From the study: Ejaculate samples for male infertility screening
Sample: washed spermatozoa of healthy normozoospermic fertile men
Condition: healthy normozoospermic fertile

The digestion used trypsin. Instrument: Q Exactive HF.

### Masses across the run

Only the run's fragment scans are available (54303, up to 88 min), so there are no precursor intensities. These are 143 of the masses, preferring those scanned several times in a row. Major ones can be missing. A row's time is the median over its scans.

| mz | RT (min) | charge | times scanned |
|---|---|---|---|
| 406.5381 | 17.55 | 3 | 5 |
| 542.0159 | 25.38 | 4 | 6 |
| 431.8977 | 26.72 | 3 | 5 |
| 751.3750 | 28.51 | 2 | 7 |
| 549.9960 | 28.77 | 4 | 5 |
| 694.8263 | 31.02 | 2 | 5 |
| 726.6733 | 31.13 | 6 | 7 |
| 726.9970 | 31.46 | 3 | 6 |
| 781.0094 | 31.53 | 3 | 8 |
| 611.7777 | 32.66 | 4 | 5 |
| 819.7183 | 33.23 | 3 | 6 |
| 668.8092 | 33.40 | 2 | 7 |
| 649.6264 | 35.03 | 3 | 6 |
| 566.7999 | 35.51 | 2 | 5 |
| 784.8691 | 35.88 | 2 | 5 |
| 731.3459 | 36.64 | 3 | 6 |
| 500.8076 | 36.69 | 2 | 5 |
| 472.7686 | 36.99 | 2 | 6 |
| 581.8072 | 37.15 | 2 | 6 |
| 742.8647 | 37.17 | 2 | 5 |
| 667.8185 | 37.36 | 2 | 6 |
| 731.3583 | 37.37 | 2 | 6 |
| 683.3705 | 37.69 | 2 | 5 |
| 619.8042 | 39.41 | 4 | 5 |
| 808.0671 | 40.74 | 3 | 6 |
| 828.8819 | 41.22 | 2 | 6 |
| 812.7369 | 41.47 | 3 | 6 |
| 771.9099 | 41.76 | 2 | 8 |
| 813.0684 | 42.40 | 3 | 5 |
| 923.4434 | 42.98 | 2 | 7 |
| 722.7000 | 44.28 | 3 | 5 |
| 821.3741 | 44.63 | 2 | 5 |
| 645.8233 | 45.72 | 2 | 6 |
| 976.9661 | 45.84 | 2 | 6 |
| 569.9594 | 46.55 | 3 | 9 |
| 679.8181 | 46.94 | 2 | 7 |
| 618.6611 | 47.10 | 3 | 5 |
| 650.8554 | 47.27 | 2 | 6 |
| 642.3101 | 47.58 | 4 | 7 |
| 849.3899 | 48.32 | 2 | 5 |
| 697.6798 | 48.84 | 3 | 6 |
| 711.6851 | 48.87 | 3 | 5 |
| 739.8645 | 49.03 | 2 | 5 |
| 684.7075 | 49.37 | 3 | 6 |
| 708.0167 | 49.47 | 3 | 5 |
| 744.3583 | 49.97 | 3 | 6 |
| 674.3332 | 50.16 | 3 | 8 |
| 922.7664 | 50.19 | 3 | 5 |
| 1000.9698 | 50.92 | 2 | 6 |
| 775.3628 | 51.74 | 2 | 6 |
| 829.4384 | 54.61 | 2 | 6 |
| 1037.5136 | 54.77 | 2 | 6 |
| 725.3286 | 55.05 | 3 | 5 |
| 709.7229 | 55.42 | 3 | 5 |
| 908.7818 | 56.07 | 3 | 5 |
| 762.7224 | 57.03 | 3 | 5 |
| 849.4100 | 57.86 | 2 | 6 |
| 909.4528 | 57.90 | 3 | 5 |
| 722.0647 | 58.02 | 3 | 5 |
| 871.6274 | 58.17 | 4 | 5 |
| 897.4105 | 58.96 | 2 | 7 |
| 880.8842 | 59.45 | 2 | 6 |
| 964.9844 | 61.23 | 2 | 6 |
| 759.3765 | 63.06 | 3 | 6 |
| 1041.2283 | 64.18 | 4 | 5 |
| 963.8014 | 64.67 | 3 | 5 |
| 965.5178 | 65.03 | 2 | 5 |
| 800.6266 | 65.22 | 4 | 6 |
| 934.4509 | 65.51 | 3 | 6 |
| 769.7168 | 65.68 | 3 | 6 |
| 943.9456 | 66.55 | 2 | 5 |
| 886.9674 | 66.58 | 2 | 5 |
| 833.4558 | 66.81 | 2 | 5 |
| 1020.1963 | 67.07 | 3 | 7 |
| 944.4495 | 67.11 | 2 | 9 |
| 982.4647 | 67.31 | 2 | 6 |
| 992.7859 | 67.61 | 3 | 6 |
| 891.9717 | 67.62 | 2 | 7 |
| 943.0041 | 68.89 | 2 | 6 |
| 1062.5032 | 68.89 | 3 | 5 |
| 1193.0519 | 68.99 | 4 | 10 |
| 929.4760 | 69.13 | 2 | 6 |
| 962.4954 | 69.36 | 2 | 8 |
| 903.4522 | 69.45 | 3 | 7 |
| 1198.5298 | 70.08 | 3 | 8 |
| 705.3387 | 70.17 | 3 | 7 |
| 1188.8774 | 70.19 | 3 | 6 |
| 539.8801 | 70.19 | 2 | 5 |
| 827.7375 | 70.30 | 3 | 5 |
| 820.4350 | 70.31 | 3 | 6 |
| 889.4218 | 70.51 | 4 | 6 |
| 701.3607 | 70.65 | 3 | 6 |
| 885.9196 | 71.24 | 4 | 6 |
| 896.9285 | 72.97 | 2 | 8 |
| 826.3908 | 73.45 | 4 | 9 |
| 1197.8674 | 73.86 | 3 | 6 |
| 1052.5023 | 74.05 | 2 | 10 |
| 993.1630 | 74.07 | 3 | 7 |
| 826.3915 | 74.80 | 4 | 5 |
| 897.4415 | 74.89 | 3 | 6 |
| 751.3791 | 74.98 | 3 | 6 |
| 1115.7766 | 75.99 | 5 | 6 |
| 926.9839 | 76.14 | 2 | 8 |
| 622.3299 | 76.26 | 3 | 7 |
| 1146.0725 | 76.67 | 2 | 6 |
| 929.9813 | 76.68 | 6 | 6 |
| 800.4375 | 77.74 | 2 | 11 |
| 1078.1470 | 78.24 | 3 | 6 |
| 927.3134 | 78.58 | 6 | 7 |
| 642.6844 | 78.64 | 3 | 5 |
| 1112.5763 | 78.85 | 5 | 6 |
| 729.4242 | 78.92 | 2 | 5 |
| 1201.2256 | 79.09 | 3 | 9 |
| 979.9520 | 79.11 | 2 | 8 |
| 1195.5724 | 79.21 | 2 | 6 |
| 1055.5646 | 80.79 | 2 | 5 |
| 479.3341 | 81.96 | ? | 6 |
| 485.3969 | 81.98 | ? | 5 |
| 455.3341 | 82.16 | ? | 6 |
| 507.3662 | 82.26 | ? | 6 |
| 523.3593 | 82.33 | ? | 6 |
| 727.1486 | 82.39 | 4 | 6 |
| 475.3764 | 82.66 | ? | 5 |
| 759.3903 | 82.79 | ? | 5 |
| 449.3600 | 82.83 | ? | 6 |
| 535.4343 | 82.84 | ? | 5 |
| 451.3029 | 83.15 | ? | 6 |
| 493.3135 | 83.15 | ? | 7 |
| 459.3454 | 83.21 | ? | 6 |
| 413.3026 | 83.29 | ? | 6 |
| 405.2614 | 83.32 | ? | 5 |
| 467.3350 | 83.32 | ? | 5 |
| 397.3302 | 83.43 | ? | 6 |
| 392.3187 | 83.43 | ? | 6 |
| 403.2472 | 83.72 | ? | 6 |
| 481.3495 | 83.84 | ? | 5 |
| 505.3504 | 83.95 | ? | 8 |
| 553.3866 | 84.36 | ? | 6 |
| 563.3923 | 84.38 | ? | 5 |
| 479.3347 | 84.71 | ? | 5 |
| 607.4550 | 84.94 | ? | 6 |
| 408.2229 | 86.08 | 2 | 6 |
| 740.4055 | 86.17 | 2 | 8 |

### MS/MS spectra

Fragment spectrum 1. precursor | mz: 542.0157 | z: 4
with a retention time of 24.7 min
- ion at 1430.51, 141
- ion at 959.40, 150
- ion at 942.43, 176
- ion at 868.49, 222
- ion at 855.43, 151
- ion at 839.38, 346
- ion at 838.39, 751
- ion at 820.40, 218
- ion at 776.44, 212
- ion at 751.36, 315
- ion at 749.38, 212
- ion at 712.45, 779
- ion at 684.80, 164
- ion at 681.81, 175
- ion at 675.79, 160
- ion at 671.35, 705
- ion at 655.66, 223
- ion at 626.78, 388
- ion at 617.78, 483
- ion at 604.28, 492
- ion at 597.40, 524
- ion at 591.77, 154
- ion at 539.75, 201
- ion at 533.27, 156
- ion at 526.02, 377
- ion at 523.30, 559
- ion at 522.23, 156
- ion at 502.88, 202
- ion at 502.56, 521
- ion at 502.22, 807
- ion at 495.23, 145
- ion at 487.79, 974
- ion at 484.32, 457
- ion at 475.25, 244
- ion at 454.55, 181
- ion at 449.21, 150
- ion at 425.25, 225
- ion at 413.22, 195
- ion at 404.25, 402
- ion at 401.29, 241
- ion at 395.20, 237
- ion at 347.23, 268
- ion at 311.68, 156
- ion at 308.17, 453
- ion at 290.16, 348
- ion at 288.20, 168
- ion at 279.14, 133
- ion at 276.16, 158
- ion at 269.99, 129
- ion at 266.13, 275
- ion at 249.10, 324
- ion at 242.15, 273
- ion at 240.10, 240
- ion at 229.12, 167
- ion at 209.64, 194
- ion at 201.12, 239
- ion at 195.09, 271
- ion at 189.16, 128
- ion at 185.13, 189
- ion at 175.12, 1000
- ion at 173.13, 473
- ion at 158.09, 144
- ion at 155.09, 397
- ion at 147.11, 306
Peak annotations: 175.12: y1, 288.20: y2, 401.29: y3, 776.44: y6, 266.13: b2, 311.68: b5++, 539.75: b9++, 626.78: b11++, 502.22: b13+++, 158.09: y1-NH3, 484.32: y4-CH4SO, 249.10: b2-NH3, 449.21: b4-NH3, 617.78: b11-H2O++, 526.02: precursor-CH4SO++++
Possible peptides:
1) HQSLRPDEDSSHDLM[Oxidation]LLR (very high, 99%)
From: Kallikrein-2 (KLK2, P20151)

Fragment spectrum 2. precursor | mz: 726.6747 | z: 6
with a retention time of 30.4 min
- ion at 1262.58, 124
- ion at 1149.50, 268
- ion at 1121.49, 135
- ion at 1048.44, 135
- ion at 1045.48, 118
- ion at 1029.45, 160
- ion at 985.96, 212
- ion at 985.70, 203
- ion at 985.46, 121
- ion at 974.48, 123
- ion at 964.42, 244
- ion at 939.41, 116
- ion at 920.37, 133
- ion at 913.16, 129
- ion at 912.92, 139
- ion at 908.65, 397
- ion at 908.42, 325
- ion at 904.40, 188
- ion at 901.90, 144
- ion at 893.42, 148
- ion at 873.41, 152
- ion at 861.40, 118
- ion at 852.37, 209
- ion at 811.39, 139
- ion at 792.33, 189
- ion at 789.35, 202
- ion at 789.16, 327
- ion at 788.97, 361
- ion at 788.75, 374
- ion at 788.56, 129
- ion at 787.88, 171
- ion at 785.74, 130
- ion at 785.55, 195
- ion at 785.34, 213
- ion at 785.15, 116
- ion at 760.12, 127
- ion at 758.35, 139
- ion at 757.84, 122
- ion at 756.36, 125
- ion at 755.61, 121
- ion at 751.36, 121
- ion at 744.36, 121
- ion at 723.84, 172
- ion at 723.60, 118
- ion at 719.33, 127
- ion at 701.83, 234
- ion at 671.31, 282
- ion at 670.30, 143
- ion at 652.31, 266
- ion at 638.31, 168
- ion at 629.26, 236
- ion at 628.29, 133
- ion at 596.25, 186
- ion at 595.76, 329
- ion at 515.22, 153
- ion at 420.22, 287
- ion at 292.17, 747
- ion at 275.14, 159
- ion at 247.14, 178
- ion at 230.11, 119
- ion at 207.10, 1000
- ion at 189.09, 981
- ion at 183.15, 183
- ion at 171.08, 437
Peak annotations: 207.10: y2, 1045.48: y9, 292.17: b2, 420.22: b3, 275.14: b4++, 852.37: b7, 939.41: b8, 595.76: b10++, 652.31: b11++, 701.83: b12++, 873.41: b15++, 628.29: b16+++, 671.31: b17+++, 189.09: y2-H2O, 723.84: precursor-NH3^6, 515.22: int. NEDR
Possible peptides:
1) YKQESSESHNIVITEHEVAQDDHLTQQYNEDRNPIST (high, 90%)
From: Semenogelin-2 (SEMG2, Q02383)

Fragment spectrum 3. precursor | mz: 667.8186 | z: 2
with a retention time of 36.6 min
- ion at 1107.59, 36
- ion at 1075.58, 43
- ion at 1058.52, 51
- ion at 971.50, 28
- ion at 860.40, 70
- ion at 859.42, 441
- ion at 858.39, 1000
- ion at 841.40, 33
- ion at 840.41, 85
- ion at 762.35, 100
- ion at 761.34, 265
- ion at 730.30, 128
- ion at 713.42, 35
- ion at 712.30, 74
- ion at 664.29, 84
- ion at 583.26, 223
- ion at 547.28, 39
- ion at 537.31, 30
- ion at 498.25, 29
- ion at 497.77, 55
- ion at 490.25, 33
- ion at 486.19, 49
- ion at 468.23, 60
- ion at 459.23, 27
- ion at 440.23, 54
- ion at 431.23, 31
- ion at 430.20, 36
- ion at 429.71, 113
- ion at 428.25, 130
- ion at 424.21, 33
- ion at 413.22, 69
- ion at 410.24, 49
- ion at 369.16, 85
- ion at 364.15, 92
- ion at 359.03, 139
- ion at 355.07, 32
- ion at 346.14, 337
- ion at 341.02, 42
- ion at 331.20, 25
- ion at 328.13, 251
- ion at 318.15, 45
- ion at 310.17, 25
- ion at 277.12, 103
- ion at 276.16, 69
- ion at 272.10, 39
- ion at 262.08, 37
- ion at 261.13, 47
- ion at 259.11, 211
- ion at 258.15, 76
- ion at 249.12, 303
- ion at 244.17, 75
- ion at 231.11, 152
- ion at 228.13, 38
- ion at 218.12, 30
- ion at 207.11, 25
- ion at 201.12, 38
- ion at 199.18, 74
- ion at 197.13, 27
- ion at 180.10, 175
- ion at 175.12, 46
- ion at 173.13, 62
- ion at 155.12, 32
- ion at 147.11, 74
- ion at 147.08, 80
Peak annotations: 147.11: y1, 276.16: y2, 490.25: y4, 664.29: y5, 761.34: y6, 858.39: y7, 429.71: y7++, 971.50: y8, 1058.52: y9, 277.12: b2, 364.15: b3, 258.15: y2-H2O, 840.41: y7-H2O, 259.11: b2-H2O, 346.14: b3-H2O, 459.23: b4-H2O, 249.12: a2, 173.13: int. SL-CO, 201.12: int. SL, 272.10: int. PC[Propionamide], 369.16: int. PPC[Propionamide], 486.19: int. PC[Propionamide]VD
Possible peptides:
1) EFSLPPC[Propionamide]VDEK (high, 90%)
From: Outer dense fiber protein 1 (ODF1, Q14990)

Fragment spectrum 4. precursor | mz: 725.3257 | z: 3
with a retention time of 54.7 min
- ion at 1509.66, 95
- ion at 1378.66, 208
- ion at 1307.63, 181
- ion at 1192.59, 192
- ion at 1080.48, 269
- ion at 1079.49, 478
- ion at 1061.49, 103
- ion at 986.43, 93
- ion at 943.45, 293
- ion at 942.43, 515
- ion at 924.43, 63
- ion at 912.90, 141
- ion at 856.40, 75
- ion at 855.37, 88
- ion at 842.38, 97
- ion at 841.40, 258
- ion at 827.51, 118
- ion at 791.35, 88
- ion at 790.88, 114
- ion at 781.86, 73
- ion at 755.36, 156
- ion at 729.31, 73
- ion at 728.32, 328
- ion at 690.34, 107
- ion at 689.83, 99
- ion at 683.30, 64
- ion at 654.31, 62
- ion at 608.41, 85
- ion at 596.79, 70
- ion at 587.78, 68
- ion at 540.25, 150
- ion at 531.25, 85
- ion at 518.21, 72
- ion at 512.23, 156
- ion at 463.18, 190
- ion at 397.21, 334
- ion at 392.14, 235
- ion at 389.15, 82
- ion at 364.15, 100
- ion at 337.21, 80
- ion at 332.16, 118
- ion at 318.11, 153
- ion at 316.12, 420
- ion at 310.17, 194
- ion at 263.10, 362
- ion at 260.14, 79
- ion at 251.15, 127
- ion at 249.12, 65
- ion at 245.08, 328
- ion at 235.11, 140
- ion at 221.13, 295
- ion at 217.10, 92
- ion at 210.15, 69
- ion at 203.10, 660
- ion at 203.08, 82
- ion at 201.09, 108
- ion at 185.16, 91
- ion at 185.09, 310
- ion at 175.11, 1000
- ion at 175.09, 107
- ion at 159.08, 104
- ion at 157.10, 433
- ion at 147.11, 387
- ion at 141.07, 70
Peak annotations: 147.11: y1, 310.17: y2, 397.21: y3, 512.23: y4, 728.32: y6, 841.40: y7, 942.43: y8, 1079.49: y9, 540.25: y9++, 1192.59: y10, 596.79: y10++, 1307.63: y11, 654.31: y11++, 1378.66: y12, 689.83: y12++, 1509.66: y13, 755.36: y13++, 790.88: y14++, 855.37: y15++, 912.90: y16++, 986.43: y17++, 203.10: b2, 924.43: y8-H2O, 1061.49: y9-H2O, 531.25: y9-H2O++, 587.78: y10-H2O++, 781.86: y14-H2O++, 185.09: b2-H2O, 332.16: b3-H2O, 175.11: a2, 175.09: int. AM-CO, 201.09: int. EA, 203.08: int. AM, 221.13: int. TF-CO, 235.11: int. FD-CO, 245.08: int. DE, 249.12: int. TF, 251.15: int. LH, 263.10: int. FD, 316.12: int. DEA, 389.15: int. AMAD, 392.14: int. FDE, 463.18: int. FDEA, 690.34: y12++ 13C
Possible peptides:
1) TTFDEAMADLHTLSEDSYK (very high, 99%)
From: 14-3-3 protein sigma (SFN, P31947)

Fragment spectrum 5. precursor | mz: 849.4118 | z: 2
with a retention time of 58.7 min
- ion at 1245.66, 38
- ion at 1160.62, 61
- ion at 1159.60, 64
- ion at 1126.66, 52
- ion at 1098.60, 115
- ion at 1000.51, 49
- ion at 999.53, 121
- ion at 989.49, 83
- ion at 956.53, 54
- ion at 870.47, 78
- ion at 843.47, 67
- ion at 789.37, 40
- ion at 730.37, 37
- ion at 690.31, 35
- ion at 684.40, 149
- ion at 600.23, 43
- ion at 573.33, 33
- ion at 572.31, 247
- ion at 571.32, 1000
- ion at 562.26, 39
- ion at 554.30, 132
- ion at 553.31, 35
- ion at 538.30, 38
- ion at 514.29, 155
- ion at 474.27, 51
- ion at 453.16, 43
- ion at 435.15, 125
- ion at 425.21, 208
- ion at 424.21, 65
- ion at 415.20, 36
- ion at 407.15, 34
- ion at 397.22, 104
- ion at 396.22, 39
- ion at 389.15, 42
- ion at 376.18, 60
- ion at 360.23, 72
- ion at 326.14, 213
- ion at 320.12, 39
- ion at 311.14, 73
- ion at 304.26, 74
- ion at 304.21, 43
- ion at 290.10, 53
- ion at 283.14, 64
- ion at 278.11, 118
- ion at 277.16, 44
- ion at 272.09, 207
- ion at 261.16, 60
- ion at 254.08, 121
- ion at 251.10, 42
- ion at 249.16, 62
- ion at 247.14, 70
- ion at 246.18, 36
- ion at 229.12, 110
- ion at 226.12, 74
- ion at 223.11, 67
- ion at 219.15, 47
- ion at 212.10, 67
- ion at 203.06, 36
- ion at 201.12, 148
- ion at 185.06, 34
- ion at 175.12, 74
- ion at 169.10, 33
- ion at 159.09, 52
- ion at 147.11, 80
Peak annotations: 147.11: y1, 246.18: y2, 360.23: y3, 474.27: y4, 571.32: y5, 684.40: y6, 870.47: y7, 999.53: y8, 1098.60: y9, 1245.66: y10, 203.06: b2, 290.10: b3, 453.16: b4, 600.23: b5, 554.30: y5-NH3, 185.06: b2-H2O, 272.09: b3-H2O, 435.15: b4-H2O, 201.12: int. VE-CO, 212.10: int. PN, 219.15: int. FV-CO, 223.11: int. SY-CO, 229.12: int. VE, 247.14: int. FV, 251.10: int. SY, 283.14: int. YF-CO, 311.14: int. YF, 326.14: int. PNN, 376.18: int. FVE, 397.22: int. WIP, 415.20: int. VEW, 425.21: int. PNNV, 562.26: int. FVEW, 159.09: immonium W
Possible peptides:
1) N[Deamidated]SSYFVEWIPNNVK (very high, 99%)
From: Tubulin beta-4B chain (TUBB4B, P68371) (or a close relative)

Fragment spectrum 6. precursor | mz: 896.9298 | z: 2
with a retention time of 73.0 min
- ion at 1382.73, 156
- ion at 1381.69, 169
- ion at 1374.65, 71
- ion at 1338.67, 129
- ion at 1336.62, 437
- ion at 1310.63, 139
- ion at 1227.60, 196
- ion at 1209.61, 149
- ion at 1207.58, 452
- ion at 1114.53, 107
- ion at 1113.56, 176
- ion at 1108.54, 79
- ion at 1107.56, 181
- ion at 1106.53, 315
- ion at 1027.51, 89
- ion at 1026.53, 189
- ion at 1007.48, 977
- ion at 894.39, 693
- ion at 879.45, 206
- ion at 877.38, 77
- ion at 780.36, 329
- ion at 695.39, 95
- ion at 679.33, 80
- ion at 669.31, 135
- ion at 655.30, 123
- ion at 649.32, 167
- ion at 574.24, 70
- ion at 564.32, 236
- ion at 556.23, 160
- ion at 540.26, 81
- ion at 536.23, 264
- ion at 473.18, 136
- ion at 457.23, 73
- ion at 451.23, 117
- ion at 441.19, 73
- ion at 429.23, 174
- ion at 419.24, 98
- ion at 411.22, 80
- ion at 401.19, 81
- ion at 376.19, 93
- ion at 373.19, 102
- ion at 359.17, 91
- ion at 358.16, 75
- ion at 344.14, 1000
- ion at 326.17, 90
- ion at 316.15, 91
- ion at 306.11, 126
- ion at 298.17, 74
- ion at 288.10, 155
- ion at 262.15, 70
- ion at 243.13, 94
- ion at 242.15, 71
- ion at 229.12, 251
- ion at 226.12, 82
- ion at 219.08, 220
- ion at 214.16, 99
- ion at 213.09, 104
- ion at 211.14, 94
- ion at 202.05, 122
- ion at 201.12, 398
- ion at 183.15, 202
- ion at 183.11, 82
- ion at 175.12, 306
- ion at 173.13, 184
Peak annotations: 175.12: y1, 262.15: y2, 376.19: y3, 536.23: y4, 649.32: y5, 780.36: y6, 894.39: y7, 1007.48: y8, 1106.53: y9, 1207.58: y10, 1336.62: y11, 229.12: b2, 344.14: b3, 457.23: b4, 359.17: y3-NH3, 877.38: y7-NH3, 669.31: b6-H2O, 201.12: a2, 316.15: a3, 429.23: a4, 243.13: int. IE, 358.16: int. DIE, 473.18: int. DDIE
Possible peptides:
1) IDDIETVINMLC[Carbamidomethyl]NSR (very high, 99%)
From: Sperm equatorial segment protein 1 (SPESP1, Q6UW49)
Probable second peptide in the scan: AM[Oxidation]SIM[Oxidation]NSFVTDIFER, 2+, precursor 896.91. Ions: 219.08: b2, 306.11: b3, 451.23: y3, 564.32: y4, 879.45: y7, 1026.53: y8, 1113.56: y9, 1227.60: y10

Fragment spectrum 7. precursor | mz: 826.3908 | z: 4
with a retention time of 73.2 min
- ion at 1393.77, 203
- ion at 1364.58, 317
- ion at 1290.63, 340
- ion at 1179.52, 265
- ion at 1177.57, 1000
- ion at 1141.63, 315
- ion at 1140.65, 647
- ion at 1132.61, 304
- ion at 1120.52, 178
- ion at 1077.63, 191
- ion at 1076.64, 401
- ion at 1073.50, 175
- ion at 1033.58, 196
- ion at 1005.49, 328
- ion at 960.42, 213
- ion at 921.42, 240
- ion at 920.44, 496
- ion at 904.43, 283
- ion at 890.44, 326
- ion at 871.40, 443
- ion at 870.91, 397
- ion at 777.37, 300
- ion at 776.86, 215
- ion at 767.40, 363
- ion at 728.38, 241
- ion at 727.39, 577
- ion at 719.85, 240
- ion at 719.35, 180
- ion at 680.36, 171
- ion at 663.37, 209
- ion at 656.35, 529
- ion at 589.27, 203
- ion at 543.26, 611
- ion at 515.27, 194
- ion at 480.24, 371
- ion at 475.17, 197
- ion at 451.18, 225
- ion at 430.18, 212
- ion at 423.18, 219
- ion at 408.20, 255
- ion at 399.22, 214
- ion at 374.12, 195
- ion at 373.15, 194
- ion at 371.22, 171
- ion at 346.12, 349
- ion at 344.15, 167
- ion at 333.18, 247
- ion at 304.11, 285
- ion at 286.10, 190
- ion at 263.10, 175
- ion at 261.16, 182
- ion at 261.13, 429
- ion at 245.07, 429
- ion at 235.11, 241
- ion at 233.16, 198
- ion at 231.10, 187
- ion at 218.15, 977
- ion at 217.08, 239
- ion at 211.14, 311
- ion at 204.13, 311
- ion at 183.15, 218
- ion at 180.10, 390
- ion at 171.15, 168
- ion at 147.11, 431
Peak annotations: 147.11: y1, 218.15: y2, 333.18: y3, 480.24: y4, 680.36: y6, 767.40: y7, 1005.49: y9, 1177.57: y11, 589.27: y11++, 1290.63: y12, 719.35: y13++, 776.86: y14++, 870.91: y16++, 920.44: y17++, 373.15: b4, 430.18: b5, 543.26: b6, 656.35: b7, 727.39: b8, 890.44: b9, 1120.52: b11, 1364.58: b13, 217.08: int. TD, 231.10: int. TE, 233.16: int. FL-CO, 235.11: int. AY, 245.07: int. ED, 261.16: int. FL, 263.10: int. DF, 286.10: int. STD-H2O, 304.11: int. STD, 346.12: int. TED, 374.12: int. EDE, 451.18: int. STDF, 475.17: int. TEDE, 719.85: y13++ 13C
Possible peptides:
1) GPM[Oxidation]AGILAYTEDEVVSTDFLGDTHSSIFDAK (very high, 99%)
From: Glyceraldehyde-3-phosphate dehydrogenase, testis-specific (GAPDHS, O14556)

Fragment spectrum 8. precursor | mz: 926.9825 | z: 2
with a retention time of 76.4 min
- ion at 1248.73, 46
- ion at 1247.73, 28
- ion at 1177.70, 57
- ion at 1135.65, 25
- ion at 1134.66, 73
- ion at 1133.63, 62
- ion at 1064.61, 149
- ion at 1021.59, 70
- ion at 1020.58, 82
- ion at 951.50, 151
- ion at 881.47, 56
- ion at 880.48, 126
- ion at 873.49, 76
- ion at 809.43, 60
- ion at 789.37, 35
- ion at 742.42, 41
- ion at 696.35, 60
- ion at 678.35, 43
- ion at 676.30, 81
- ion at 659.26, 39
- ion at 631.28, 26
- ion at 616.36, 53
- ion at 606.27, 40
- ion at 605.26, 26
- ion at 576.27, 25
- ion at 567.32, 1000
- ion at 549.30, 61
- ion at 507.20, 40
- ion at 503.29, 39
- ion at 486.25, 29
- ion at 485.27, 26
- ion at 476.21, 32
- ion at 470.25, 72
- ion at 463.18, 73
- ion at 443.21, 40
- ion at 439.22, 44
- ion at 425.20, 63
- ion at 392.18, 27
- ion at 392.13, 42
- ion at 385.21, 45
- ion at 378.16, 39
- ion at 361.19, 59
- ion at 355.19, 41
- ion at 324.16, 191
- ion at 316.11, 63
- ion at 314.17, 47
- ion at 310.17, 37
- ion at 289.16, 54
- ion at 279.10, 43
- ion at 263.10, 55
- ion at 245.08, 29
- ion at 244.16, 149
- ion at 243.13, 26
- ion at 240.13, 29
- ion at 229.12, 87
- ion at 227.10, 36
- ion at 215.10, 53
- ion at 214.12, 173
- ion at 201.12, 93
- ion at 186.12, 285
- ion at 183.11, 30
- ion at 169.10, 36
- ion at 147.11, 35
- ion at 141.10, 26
Peak annotations: 147.11: y1, 244.16: y2, 470.25: y4, 567.32: y5, 696.35: y6, 809.43: y7, 880.48: y8, 951.50: y9, 1064.61: y10, 1177.70: y11, 1248.73: y12, 214.12: b2, 361.19: b3, 476.21: b4, 605.26: b5, 676.30: b6, 789.37: b7, 355.19: y3-H2O, 549.30: y5-H2O, 678.35: y6-H2O, 659.26: b6-NH3, 186.12: a2, 227.10: int. EP, 245.08: int. DE, 263.10: int. FD, 314.17: int. EAI, 316.11: int. DEA, 324.16: int. EPP, 385.21: int. AALE
Possible peptides:
1) NVFDEAILAALEPPEPK (high, 90%)
From: Cell division control protein 42 homolog (CDC42, P60953)

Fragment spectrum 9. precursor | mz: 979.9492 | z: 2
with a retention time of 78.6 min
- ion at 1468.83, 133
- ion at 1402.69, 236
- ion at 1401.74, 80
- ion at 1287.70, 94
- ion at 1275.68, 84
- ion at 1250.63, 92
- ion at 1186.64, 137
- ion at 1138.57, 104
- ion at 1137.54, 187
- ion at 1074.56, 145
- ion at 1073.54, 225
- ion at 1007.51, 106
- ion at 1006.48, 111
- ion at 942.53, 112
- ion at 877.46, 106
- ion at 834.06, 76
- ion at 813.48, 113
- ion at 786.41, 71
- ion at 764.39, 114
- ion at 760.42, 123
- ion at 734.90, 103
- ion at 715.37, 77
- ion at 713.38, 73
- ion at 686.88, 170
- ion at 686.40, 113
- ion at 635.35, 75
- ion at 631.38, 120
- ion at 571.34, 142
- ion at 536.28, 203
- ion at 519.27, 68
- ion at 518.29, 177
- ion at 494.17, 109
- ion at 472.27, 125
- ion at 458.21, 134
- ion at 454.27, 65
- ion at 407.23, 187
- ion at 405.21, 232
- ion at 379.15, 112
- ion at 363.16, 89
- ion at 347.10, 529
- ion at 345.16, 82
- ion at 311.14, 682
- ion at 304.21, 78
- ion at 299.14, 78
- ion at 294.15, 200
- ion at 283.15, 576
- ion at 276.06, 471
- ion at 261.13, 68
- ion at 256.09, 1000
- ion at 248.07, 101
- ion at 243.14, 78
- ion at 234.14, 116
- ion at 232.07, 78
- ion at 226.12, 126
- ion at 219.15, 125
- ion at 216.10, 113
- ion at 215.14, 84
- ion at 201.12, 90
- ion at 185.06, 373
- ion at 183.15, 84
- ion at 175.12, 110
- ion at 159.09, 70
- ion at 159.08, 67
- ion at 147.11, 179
Peak annotations: 147.11: y1, 294.15: y2, 407.23: y3, 536.28: y4, 635.35: y5, 764.39: y6, 877.46: y7, 1137.54: y9, 1250.63: y10, 276.06: b2, 347.10: b3, 494.17: b4, 571.34: y5-CH4SO, 1186.64: y10-CH4SO, 1401.74: y12-CH4SO, 248.07: a2, 345.16: int. FNT-H2O, 363.16: int. FNT
Possible peptides:
1) DC[Carbamidomethyl]AFNTLMELEVELM[Oxidation]K (very high, 99%)
From: Protein FAM209A (FAM209A, Q5JX71)

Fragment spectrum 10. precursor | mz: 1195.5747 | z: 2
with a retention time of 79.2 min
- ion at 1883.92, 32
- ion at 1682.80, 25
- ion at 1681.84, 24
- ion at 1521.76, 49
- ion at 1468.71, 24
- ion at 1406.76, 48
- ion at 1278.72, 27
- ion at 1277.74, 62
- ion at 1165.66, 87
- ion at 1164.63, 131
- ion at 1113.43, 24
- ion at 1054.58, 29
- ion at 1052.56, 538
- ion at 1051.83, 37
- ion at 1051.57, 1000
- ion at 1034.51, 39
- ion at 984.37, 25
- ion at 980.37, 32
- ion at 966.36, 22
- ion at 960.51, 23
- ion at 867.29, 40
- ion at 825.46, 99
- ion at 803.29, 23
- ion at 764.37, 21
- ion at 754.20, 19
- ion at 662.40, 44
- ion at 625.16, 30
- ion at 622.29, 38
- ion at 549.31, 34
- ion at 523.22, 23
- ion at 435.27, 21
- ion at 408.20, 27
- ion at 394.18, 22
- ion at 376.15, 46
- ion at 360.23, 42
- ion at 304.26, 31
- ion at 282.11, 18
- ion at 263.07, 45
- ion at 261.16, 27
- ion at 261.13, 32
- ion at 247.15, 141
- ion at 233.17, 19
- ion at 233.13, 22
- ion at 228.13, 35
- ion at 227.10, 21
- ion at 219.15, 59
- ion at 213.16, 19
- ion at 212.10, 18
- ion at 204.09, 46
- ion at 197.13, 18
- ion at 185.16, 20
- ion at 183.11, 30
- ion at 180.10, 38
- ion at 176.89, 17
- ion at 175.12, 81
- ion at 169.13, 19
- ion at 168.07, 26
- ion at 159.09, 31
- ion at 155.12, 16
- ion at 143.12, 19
Peak annotations: 175.12: y1, 435.27: y3, 549.31: y4, 662.40: y5, 825.46: y6, 1051.57: y8, 1164.63: y9, 1277.74: y10, 1406.76: y11, 1681.84: y13, 1883.92: y15, 247.15: b2, 360.23: b3, 622.29: b5, 984.37: b8, 1113.43: b9, 966.36: b8-H2O, 219.15: a2, 227.10: int. PE, 228.13: int. LN, 233.17: int. FI-CO, 261.13: int. IM[Oxidation], 261.16: int. FI, 263.07: int. M[Oxidation]D, 376.15: int. IM[Oxidation]D, 408.20: int. FIM[Oxidation], 523.22: int. FIM[Oxidation]D
Possible peptides:
1) VFIM[Oxidation]DSC[Carbamidomethyl]DELIPEYLNFIR (very high, 99%)
From: Heat shock protein HSP 90-beta (HSP90AB1, P08238)

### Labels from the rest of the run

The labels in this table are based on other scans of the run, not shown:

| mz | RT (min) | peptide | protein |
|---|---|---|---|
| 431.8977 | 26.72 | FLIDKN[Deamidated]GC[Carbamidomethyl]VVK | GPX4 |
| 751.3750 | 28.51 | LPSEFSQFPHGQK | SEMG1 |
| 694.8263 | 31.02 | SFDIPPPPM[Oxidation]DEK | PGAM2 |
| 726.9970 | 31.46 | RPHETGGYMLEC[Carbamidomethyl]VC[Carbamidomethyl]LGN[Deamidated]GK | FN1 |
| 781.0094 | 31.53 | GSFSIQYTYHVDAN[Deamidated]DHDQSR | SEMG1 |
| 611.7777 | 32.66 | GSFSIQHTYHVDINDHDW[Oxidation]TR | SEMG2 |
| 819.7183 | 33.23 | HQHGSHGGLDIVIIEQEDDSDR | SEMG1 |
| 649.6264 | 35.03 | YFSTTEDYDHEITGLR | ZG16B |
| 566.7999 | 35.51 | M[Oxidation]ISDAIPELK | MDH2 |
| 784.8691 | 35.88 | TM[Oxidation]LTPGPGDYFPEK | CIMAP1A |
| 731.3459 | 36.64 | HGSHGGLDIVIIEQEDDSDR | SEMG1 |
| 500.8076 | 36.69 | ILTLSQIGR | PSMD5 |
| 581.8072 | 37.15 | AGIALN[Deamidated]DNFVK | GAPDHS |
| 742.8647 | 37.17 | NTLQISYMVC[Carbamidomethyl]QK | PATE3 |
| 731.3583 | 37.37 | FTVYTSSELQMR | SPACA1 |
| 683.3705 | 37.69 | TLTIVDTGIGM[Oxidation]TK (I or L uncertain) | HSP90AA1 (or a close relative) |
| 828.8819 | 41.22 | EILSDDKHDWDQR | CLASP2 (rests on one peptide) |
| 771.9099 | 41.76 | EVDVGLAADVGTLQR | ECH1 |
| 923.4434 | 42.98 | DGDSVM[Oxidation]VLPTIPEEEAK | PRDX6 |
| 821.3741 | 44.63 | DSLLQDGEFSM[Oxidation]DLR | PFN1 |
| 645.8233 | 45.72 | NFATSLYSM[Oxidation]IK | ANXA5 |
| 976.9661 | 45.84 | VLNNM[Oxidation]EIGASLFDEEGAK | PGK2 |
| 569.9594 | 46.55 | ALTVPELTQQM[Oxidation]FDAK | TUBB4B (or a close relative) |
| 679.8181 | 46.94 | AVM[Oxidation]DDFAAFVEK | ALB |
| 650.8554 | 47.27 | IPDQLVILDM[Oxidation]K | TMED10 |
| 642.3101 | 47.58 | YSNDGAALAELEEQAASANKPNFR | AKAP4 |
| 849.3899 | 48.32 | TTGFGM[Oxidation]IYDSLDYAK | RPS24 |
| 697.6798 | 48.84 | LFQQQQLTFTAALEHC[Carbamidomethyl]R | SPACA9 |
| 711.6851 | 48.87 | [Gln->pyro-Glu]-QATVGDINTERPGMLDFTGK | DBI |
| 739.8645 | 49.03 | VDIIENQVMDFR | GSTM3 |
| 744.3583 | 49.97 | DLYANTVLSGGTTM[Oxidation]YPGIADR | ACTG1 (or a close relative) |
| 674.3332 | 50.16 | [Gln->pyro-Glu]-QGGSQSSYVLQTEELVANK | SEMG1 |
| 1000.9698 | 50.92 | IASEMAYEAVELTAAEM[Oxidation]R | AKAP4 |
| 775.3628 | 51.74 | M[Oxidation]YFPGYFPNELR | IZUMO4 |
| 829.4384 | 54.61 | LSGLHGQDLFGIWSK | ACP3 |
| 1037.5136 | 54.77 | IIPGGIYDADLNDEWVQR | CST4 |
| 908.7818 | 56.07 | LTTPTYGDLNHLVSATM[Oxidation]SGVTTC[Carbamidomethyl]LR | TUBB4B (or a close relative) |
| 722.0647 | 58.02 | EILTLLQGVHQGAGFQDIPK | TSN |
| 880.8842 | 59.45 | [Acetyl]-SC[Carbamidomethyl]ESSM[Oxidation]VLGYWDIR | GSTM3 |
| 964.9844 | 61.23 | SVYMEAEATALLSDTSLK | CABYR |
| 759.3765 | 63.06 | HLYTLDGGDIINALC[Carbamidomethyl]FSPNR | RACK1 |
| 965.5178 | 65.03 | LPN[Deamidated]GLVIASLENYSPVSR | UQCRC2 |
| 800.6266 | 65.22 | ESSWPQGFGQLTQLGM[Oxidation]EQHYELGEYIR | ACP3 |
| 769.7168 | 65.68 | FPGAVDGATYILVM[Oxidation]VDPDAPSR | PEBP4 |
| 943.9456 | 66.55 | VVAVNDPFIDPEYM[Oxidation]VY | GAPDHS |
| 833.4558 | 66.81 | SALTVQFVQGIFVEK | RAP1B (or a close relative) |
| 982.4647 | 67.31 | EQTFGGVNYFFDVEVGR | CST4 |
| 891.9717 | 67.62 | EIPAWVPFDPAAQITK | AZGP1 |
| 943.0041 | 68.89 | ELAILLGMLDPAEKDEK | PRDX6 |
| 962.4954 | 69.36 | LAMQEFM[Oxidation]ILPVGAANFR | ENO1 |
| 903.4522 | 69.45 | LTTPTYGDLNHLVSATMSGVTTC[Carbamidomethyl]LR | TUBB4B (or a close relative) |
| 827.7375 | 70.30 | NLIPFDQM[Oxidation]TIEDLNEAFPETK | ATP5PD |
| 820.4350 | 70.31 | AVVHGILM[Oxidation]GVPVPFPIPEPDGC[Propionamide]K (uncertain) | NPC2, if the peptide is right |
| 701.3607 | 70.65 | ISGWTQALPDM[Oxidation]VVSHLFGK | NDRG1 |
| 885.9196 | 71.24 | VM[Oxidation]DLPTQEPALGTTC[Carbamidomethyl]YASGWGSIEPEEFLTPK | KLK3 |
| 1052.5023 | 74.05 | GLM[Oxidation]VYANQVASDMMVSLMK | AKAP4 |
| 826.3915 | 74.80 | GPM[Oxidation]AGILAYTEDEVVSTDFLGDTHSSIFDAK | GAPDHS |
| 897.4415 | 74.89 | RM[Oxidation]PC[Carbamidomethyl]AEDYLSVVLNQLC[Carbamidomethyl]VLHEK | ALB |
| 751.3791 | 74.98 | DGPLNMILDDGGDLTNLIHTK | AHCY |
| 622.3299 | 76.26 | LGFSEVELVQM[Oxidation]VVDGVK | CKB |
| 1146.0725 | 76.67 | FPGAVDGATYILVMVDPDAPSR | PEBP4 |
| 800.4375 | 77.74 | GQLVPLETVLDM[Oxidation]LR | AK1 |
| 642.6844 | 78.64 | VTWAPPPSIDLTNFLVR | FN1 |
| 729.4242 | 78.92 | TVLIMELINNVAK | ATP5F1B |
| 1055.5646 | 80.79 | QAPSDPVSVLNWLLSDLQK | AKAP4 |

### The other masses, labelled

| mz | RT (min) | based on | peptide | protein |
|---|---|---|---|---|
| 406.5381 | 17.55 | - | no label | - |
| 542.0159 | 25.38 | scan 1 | HQSLRPDEDSSHDLM[Oxidation]LLR | KLK2 |
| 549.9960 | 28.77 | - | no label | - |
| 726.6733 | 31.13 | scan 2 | YKQESSESHNIVITEHEVAQDDHLTQQYNEDRNPIST | SEMG2 |
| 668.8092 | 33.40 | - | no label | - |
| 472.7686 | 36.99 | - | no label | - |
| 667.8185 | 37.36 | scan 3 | EFSLPPC[Propionamide]VDEK | ODF1 |
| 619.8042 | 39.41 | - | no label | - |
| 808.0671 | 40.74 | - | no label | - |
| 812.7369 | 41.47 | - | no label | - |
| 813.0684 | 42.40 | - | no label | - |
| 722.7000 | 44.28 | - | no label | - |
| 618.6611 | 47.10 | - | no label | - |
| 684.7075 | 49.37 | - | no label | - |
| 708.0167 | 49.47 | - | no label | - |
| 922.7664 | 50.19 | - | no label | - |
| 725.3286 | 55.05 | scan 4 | TTFDEAMADLHTLSEDSYK | SFN |
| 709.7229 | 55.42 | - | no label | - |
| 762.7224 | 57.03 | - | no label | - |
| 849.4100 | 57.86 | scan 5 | N[Deamidated]SSYFVEWIPNNVK | TUBB4B (or a close relative) |
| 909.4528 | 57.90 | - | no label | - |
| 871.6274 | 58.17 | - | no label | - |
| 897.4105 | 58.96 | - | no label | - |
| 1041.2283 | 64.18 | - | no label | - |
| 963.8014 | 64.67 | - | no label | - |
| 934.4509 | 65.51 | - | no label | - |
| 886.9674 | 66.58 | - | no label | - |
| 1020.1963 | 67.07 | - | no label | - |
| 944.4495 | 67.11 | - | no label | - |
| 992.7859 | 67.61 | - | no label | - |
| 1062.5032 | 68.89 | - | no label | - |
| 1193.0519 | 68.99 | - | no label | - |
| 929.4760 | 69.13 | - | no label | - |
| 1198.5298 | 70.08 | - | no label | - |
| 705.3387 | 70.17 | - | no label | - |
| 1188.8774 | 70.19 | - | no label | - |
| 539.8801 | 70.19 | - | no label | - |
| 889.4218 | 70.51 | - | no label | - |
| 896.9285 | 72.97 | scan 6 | IDDIETVINMLC[Carbamidomethyl]NSR | SPESP1 |
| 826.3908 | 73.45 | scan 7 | GPM[Oxidation]AGILAYTEDEVVSTDFLGDTHSSIFDAK | GAPDHS |
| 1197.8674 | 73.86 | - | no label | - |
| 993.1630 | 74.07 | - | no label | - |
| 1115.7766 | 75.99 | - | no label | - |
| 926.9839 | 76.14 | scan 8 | NVFDEAILAALEPPEPK | CDC42 |
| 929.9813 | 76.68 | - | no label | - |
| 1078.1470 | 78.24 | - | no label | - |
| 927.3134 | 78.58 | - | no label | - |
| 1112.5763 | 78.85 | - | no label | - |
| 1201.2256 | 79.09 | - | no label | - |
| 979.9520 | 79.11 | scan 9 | DC[Carbamidomethyl]AFNTLMELEVELM[Oxidation]K | FAM209A |
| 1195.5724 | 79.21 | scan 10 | VFIM[Oxidation]DSC[Carbamidomethyl]DELIPEYLNFIR | HSP90AB1 |
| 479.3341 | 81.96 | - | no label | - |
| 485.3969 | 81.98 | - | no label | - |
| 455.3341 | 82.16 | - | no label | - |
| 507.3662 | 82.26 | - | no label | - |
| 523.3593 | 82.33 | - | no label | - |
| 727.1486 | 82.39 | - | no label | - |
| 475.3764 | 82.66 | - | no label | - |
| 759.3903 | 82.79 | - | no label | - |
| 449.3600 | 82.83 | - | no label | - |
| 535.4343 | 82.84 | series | likely an ethoxylated polymer, in a series with steps of C2H4O | - |
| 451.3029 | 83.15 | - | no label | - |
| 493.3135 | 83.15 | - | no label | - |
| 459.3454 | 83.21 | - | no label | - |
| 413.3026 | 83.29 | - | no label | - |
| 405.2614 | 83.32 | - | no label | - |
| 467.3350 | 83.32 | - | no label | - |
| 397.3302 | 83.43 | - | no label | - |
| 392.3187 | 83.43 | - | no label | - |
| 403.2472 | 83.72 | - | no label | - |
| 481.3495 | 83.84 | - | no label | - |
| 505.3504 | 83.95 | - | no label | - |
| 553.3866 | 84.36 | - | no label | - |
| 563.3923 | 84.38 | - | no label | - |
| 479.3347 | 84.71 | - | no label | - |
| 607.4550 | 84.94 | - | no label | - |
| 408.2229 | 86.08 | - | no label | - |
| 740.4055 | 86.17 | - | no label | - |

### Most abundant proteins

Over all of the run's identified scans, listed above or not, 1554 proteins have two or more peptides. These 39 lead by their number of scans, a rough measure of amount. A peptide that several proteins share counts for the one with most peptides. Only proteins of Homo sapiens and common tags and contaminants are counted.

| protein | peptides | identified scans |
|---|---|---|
| Semenogelin-2 (SEMG2, Q02383) | 92 | 367 |
| A-kinase anchor protein 4 (AKAP4, Q5JQC9) | 59 | 361 |
| Semenogelin-1 (SEMG1, P04279) | 69 | 347 |
| Prostate-specific antigen (KLK3, P07288) | 52 | 316 |
| Prostatic acid phosphatase (ACP3, P15309) | 48 | 307 |
| Prolactin-inducible protein (PIP, P12273) | 36 | 282 |
| Glyceraldehyde-3-phosphate dehydrogenase, testis-specific (GAPDHS, O14556) | 35 | 217 |
| Tubulin beta-4B chain (TUBB4B, P68371) | 47 | 212 |
| Protein-glutamine gamma-glutamyltransferase 4 (TGM4, P49221) | 72 | 177 |
| Ropporin-1B (ROPN1B, Q9BZX4) | 21 | 173 |
| Albumin (ALB, P02768) | 57 | 167 |
| Actin, cytoplasmic 2 (ACTG1, P63261) | 31 | 153 |
| Tubulin alpha-3C chain (TUBA3C, P0DPH7) (or a close relative) | 40 | 140 |
| Glutathione S-transferase Mu 3 (GSTM3, P21266) | 24 | 138 |
| Histone H2B type 1-A (H2BC1, Q96A08) | 13 | 132 |
| Lactotransferrin (LTF, P02788) | 46 | 112 |
| L-lactate dehydrogenase C chain (LDHC, P07864) | 24 | 100 |
| Creatine kinase B-type (CKB, P12277) | 24 | 96 |
| Pyruvate kinase PKM (PKM, P14618) | 38 | 90 |
| Outer dense fiber protein 1 (ODF1, Q14990) | 23 | 86 |
| Zinc-alpha-2-glycoprotein (AZGP1, P25311) | 28 | 85 |
| Sorbitol dehydrogenase (SORD, Q00796) | 33 | 84 |
| Elongation factor 1-alpha 1 (EEF1A1, P68104) (or a close relative) | 32 | 84 |
| Heat shock protein HSP 90-alpha (HSP90AA1, P07900) | 32 | 80 |
| Heat shock-related 70 kDa protein 2 (HSPA2, P54652) | 32 | 80 |
| Ras-related protein Rab-2A (RAB2A, P61019) | 18 | 80 |
| ATP synthase F(1) complex subunit beta, mitochondrial (ATP5F1B, P06576) | 25 | 79 |
| Clusterin (CLU, P10909) | 24 | 79 |
| Peroxiredoxin-6 (PRDX6, P30041) | 24 | 79 |
| Fatty acid synthase (FASN, P49327) | 56 | 78 |
| Carboxypeptidase E (CPE, P16870) | 26 | 77 |
| Histone H4 (H4C1, P62805) | 14 | 76 |
| Fibronectin (FN1, P02751) | 42 | 74 |
| Glyceraldehyde-3-phosphate dehydrogenase (GAPDH, P04406) | 18 | 72 |
| Phosphoglycerate kinase 2 (PGK2, P07205) | 25 | 71 |
| Alpha-enolase (ENO1, P06733) | 21 | 71 |
| Keratin, type I cytoskeletal 10 (KRT10, P13645), a common contaminant | 31 | 70 |
| Outer dense fiber protein 2 (ODF2, Q5BJF6) | 31 | 69 |
| Cystatin-S (CST4, P01036) | 13 | 68 |

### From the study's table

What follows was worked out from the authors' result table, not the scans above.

Title: Proteome of washed human spermatozoa from healthy fertile men [1-298 of 2092]

Spermatozoa were pelleted from the semen of healthy, normozoospermic fertile men and washed three times in phosphate-buffered saline, then lysed and analysed by label-free shotgun proteomics. Mature sperm are transcriptionally silent cells with a compacted nucleus, an acrosome and a mitochondria-rich flagellum. Spectral counting (NSAF) estimates relative molar abundance.

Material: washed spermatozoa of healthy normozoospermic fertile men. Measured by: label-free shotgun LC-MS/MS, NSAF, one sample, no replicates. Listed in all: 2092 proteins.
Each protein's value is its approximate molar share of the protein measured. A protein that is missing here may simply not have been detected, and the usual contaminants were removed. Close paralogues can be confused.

Rank	Symbol	Share (%)
1	KLK3	1.9
2	ACP3	1.7
3	H2BC1	1.6
4	H4C1	1.2
5	SEMG1	1.1
6	GSTM3	0.83
7	A0A0A0MTN3	0.83
8	SPANXA1	0.75
9	GAPDHS	0.74
10	PAEP	0.74
11	ODF1	0.68
12	TUBB4B	0.68
13	MT-CO2	0.68
14	SEMG2	0.67
15	ROPN1	0.63
16	ROPN1B	0.62
17	AKAP4	0.6
18	CST4	0.59
19	CKB	0.51
20	AZGP1	0.48
21	TUBB4A	0.44
22	PRDX6	0.43
23	CST3	0.43
24	PRM2	0.42
25	PPIA	0.41
26	TUBA4A	0.41
27	A0A087WT12	0.39
28	TUBA1B	0.39
29	MSMB	0.38
30	CLU	0.36
31	H2AC1	0.36
32	TGM4	0.35
33	SPANXB1	0.35
34	H2BC12	0.34
35	TPI1	0.33
36	CPE	0.32
37	MTCH2	0.32
38	SORD	0.32
39	GPX4	0.31
40	CAMP	0.3
41	GAPDH	0.3
42	ACRV1	0.3
43	TIMP1	0.29
44	RAB2A	0.28
45	CRISP1	0.28
46	H2AX	0.28
47	ACTG1	0.27
48	PKM	0.26
49	HSPE1	0.26
50	PARK7	0.25
51	GSTP1	0.25
52	MDH2	0.25
53	MIF	0.25
54	PFN1	0.25
55	PRDX5	0.25
56	PSMA5	0.24
57	ATP5F1B	0.24
58	ZPBP	0.23
59	VDAC3	0.23
60	ARF5	0.22
61	ENO1	0.22
62	EEF1A1	0.22
63	BANF2	0.22
64	PSMB3	0.22
65	LTF	0.21
66	DYNLL2	0.21
67	HBB	0.21
68	A0A0B4J269	0.21
69	CDC42	0.2
70	B2M	0.2
71	H2AJ	0.2
72	SPACA1	0.2
73	HINT1	0.2
74	PEBP4	0.2
75	HSPB1	0.2
76	ALDOA	0.19
77	PGAM2	0.19
78	PGK2	0.19
79	H2AB2	0.19
80	PRDX1	0.19
81	DECR1	0.19
82	SSBP1	0.19
83	AK1	0.19
84	PEBP1	0.19
85	NMES1	0.18
86	HBA1	0.18
87	SERPINA5	0.18
88	SCCPDH	0.18
89	H2AC20	0.18
90	IGKC	0.18
91	H2AB1	0.18
92	TMCO2	0.18
93	TXN	0.18
94	RAB2B	0.18
95	SPACA9	0.18
96	IZUMO4	0.17
97	PFN3	0.17
98	ATP5PD	0.17
99	ACRBP	0.17
100	PDHB	0.17
101	PRDX2	0.17
102	MPC2	0.16
103	COX5A	0.16
104	ASRGL1	0.16
105	TMEM89	0.16
106	PSMB4	0.16
107	IDH1	0.16
108	FAM209A	0.16
109	NDRG1	0.16
110	GLO1	0.16
111	ACR	0.16
112	ATP5F1A	0.16
113	CNDP2	0.15
114	PSMB2	0.15
115	HSPA2	0.15
116	MENT	0.15
117	RHOA	0.15
118	RHOC	0.15
119	CLIC1	0.15
120	CFAP20	0.15
121	PGC	0.15
122	F8W6Z3	0.15
123	SLC25A31	0.14
124	PSMB5	0.14
125	YWHAE	0.14
126	PLA2G2A	0.14
127	PPIAL4F	0.14
128	PPIAL4A	0.14
129	PPIAL4H	0.14
130	AKR1B1	0.14
131	H0YAM0	0.14
132	HSP90AA1	0.14
133	PSMA3	0.13
134	SERPINA1	0.13
135	SOD1	0.13
136	RAB11B	0.13
137	H2AZ1	0.13
138	IMPA1	0.13
139	SPACA3	0.13
140	AKR1A1	0.13
141	LYZL4	0.13
142	CRYAB	0.13
143	SPESP1	0.13
144	CAPZA3	0.13
145	RAB27A	0.13
146	ISOC2	0.13
147	HPRT1	0.13
148	EEF1G	0.13
149	RPS17	0.13
150	SDHB	0.13
151	ARMC12	0.13
152	LDHA	0.13
153	SPA17	0.12
154	CYCS	0.12
155	SPINT3	0.12
156	A0A024R6I7	0.12
157	H0Y454	0.12
158	SPMIP6	0.12
159	P3R3URF	0.12
160	AGR2	0.12
161	PSMB1	0.12
162	ARL1	0.12
163	RAB11A	0.12
164	CIMAP1A	0.12
165	ELOC	0.12
166	CYB5R2	0.12
167	PSMA2	0.12
168	BANF1	0.12
169	PGK1	0.12
170	PDIA3	0.12
171	CCT2	0.11
172	RAB14	0.11
173	ODF2	0.11
174	HSD17B10	0.11
175	TMED10	0.11
176	PATE1	0.11
177	SYPL1	0.11
178	K7EIX4	0.11
179	HSP90AB1	0.11
180	CBR1	0.11
181	ATP5ME	0.11
182	LGALS3BP	0.11
183	GSTO2	0.11
184	GLUL	0.11
185	G3V2K7	0.11
186	MDH1	0.11
187	NME2	0.11
188	SOD2	0.11
189	PTGDS	0.11
190	DCXR	0.11
191	ELOB	0.11
192	EDDM3B	0.1
193	CAPZB	0.1
194	PGAM1	0.1
195	DPCD	0.1
196	SPON2	0.1
197	H3-7	0.1
198	DYNLL1	0.1
199	BLVRB	0.1
200	PSMA7	0.1
201	ADH5	0.1
202	AKAP3	0.1
203	LCP1	0.1
204	APCS	0.1
205	ACOT13	0.1
206	LDHB	0.1
207	FAM209B	0.1
208	GSTM1	0.1
209	SLC25A10	0.1
210	RAC1	0.1
211	LGALS3	0.099
212	CS	0.099
213	LMAN2	0.098
214	RPS24	0.098
215	RAB3B	0.097
216	CRISP2	0.097
217	PHB2	0.096
218	FTMT	0.095
219	KLK2	0.095
220	PSMB7	0.095
221	FH	0.095
222	ACTRT2	0.095
223	ATP5PO	0.094
224	ACTBL2	0.094
225	HSPA1B	0.094
226	PTGES3	0.094
227	RPS15A	0.094
228	RNH1	0.094
229	CCT7	0.093
230	RAB3D	0.093
231	CFL1	0.093
232	ECM1	0.093
233	RPS8	0.093
234	ANXA1	0.093
235	PSMA8	0.093
236	D6RAX6	0.092
237	PHB	0.092
238	RAB27B	0.092
239	PRKAR1A	0.091
240	ARL8B	0.091
241	LAP3	0.091
242	ATP5MF	0.09
243	RUVBL2	0.09
244	UQCRC2	0.09
245	NME5	0.089
246	RUVBL1	0.089
247	TUBB3	0.089
248	SOD3	0.089
249	UBE2N	0.089
250	ANXA3	0.088
251	NUDT2	0.088
252	H2BK1	0.088
253	S100A8	0.088
254	SEC11A	0.088
255	SFN	0.087
256	NIPSNAP3A	0.087
257	RPLP0	0.087
258	GLIPR1L1	0.087
259	GSTT1	0.087
260	PPA1	0.087
261	YWHAQ	0.087
262	RPS3	0.086
263	PSMA1	0.086
264	RAB1B	0.086
265	TEX101	0.086
266	H0YKW5	0.086
267	PPIB	0.086
268	REG3G	0.085
269	CIMIP2A	0.085
270	UCHL3	0.085
271	PSME1	0.085
272	NUCB2	0.084
273	E7EQR4	0.084
274	SPATA19	0.084
275	IGLC7	0.084
276	TMED2	0.084
277	CCT4	0.084
278	ABHD10	0.084
279	NUTF2	0.083
280	U3KQA9	0.083
281	HINT2	0.083
282	GGH	0.083
283	GK2	0.082
284	SPMIP8	0.082
285	EIF6	0.082
286	SMS	0.082
287	PPP2CA	0.082
288	RPS9	0.082
289	TMED7	0.082
290	HDDC2	0.082
291	LYZL2	0.082
292	LPL	0.082
293	ETFB	0.081
294	FUNDC2	0.081
295	TIMP2	0.081
296	PRSS8	0.081
297	K7EID3	0.081
298	FSCN3	0.081

Sperm proteins rank highly: protamine-2 and histones of the compacted nucleus, SPANX proteins, the flagellar components ODF1, AKAP4 and ropporins, acrosomal SP-10, and glycolytic testis-specific GAPDHS. Seminal fluid proteins such as prostate-specific antigen, prostatic acid phosphatase and the semenogelins also sit near the top despite washing; prostate-specific antigen ranks first. This reflects residual seminal plasma or proteins bound to the sperm surface, so these should not be read as sperm-made proteins.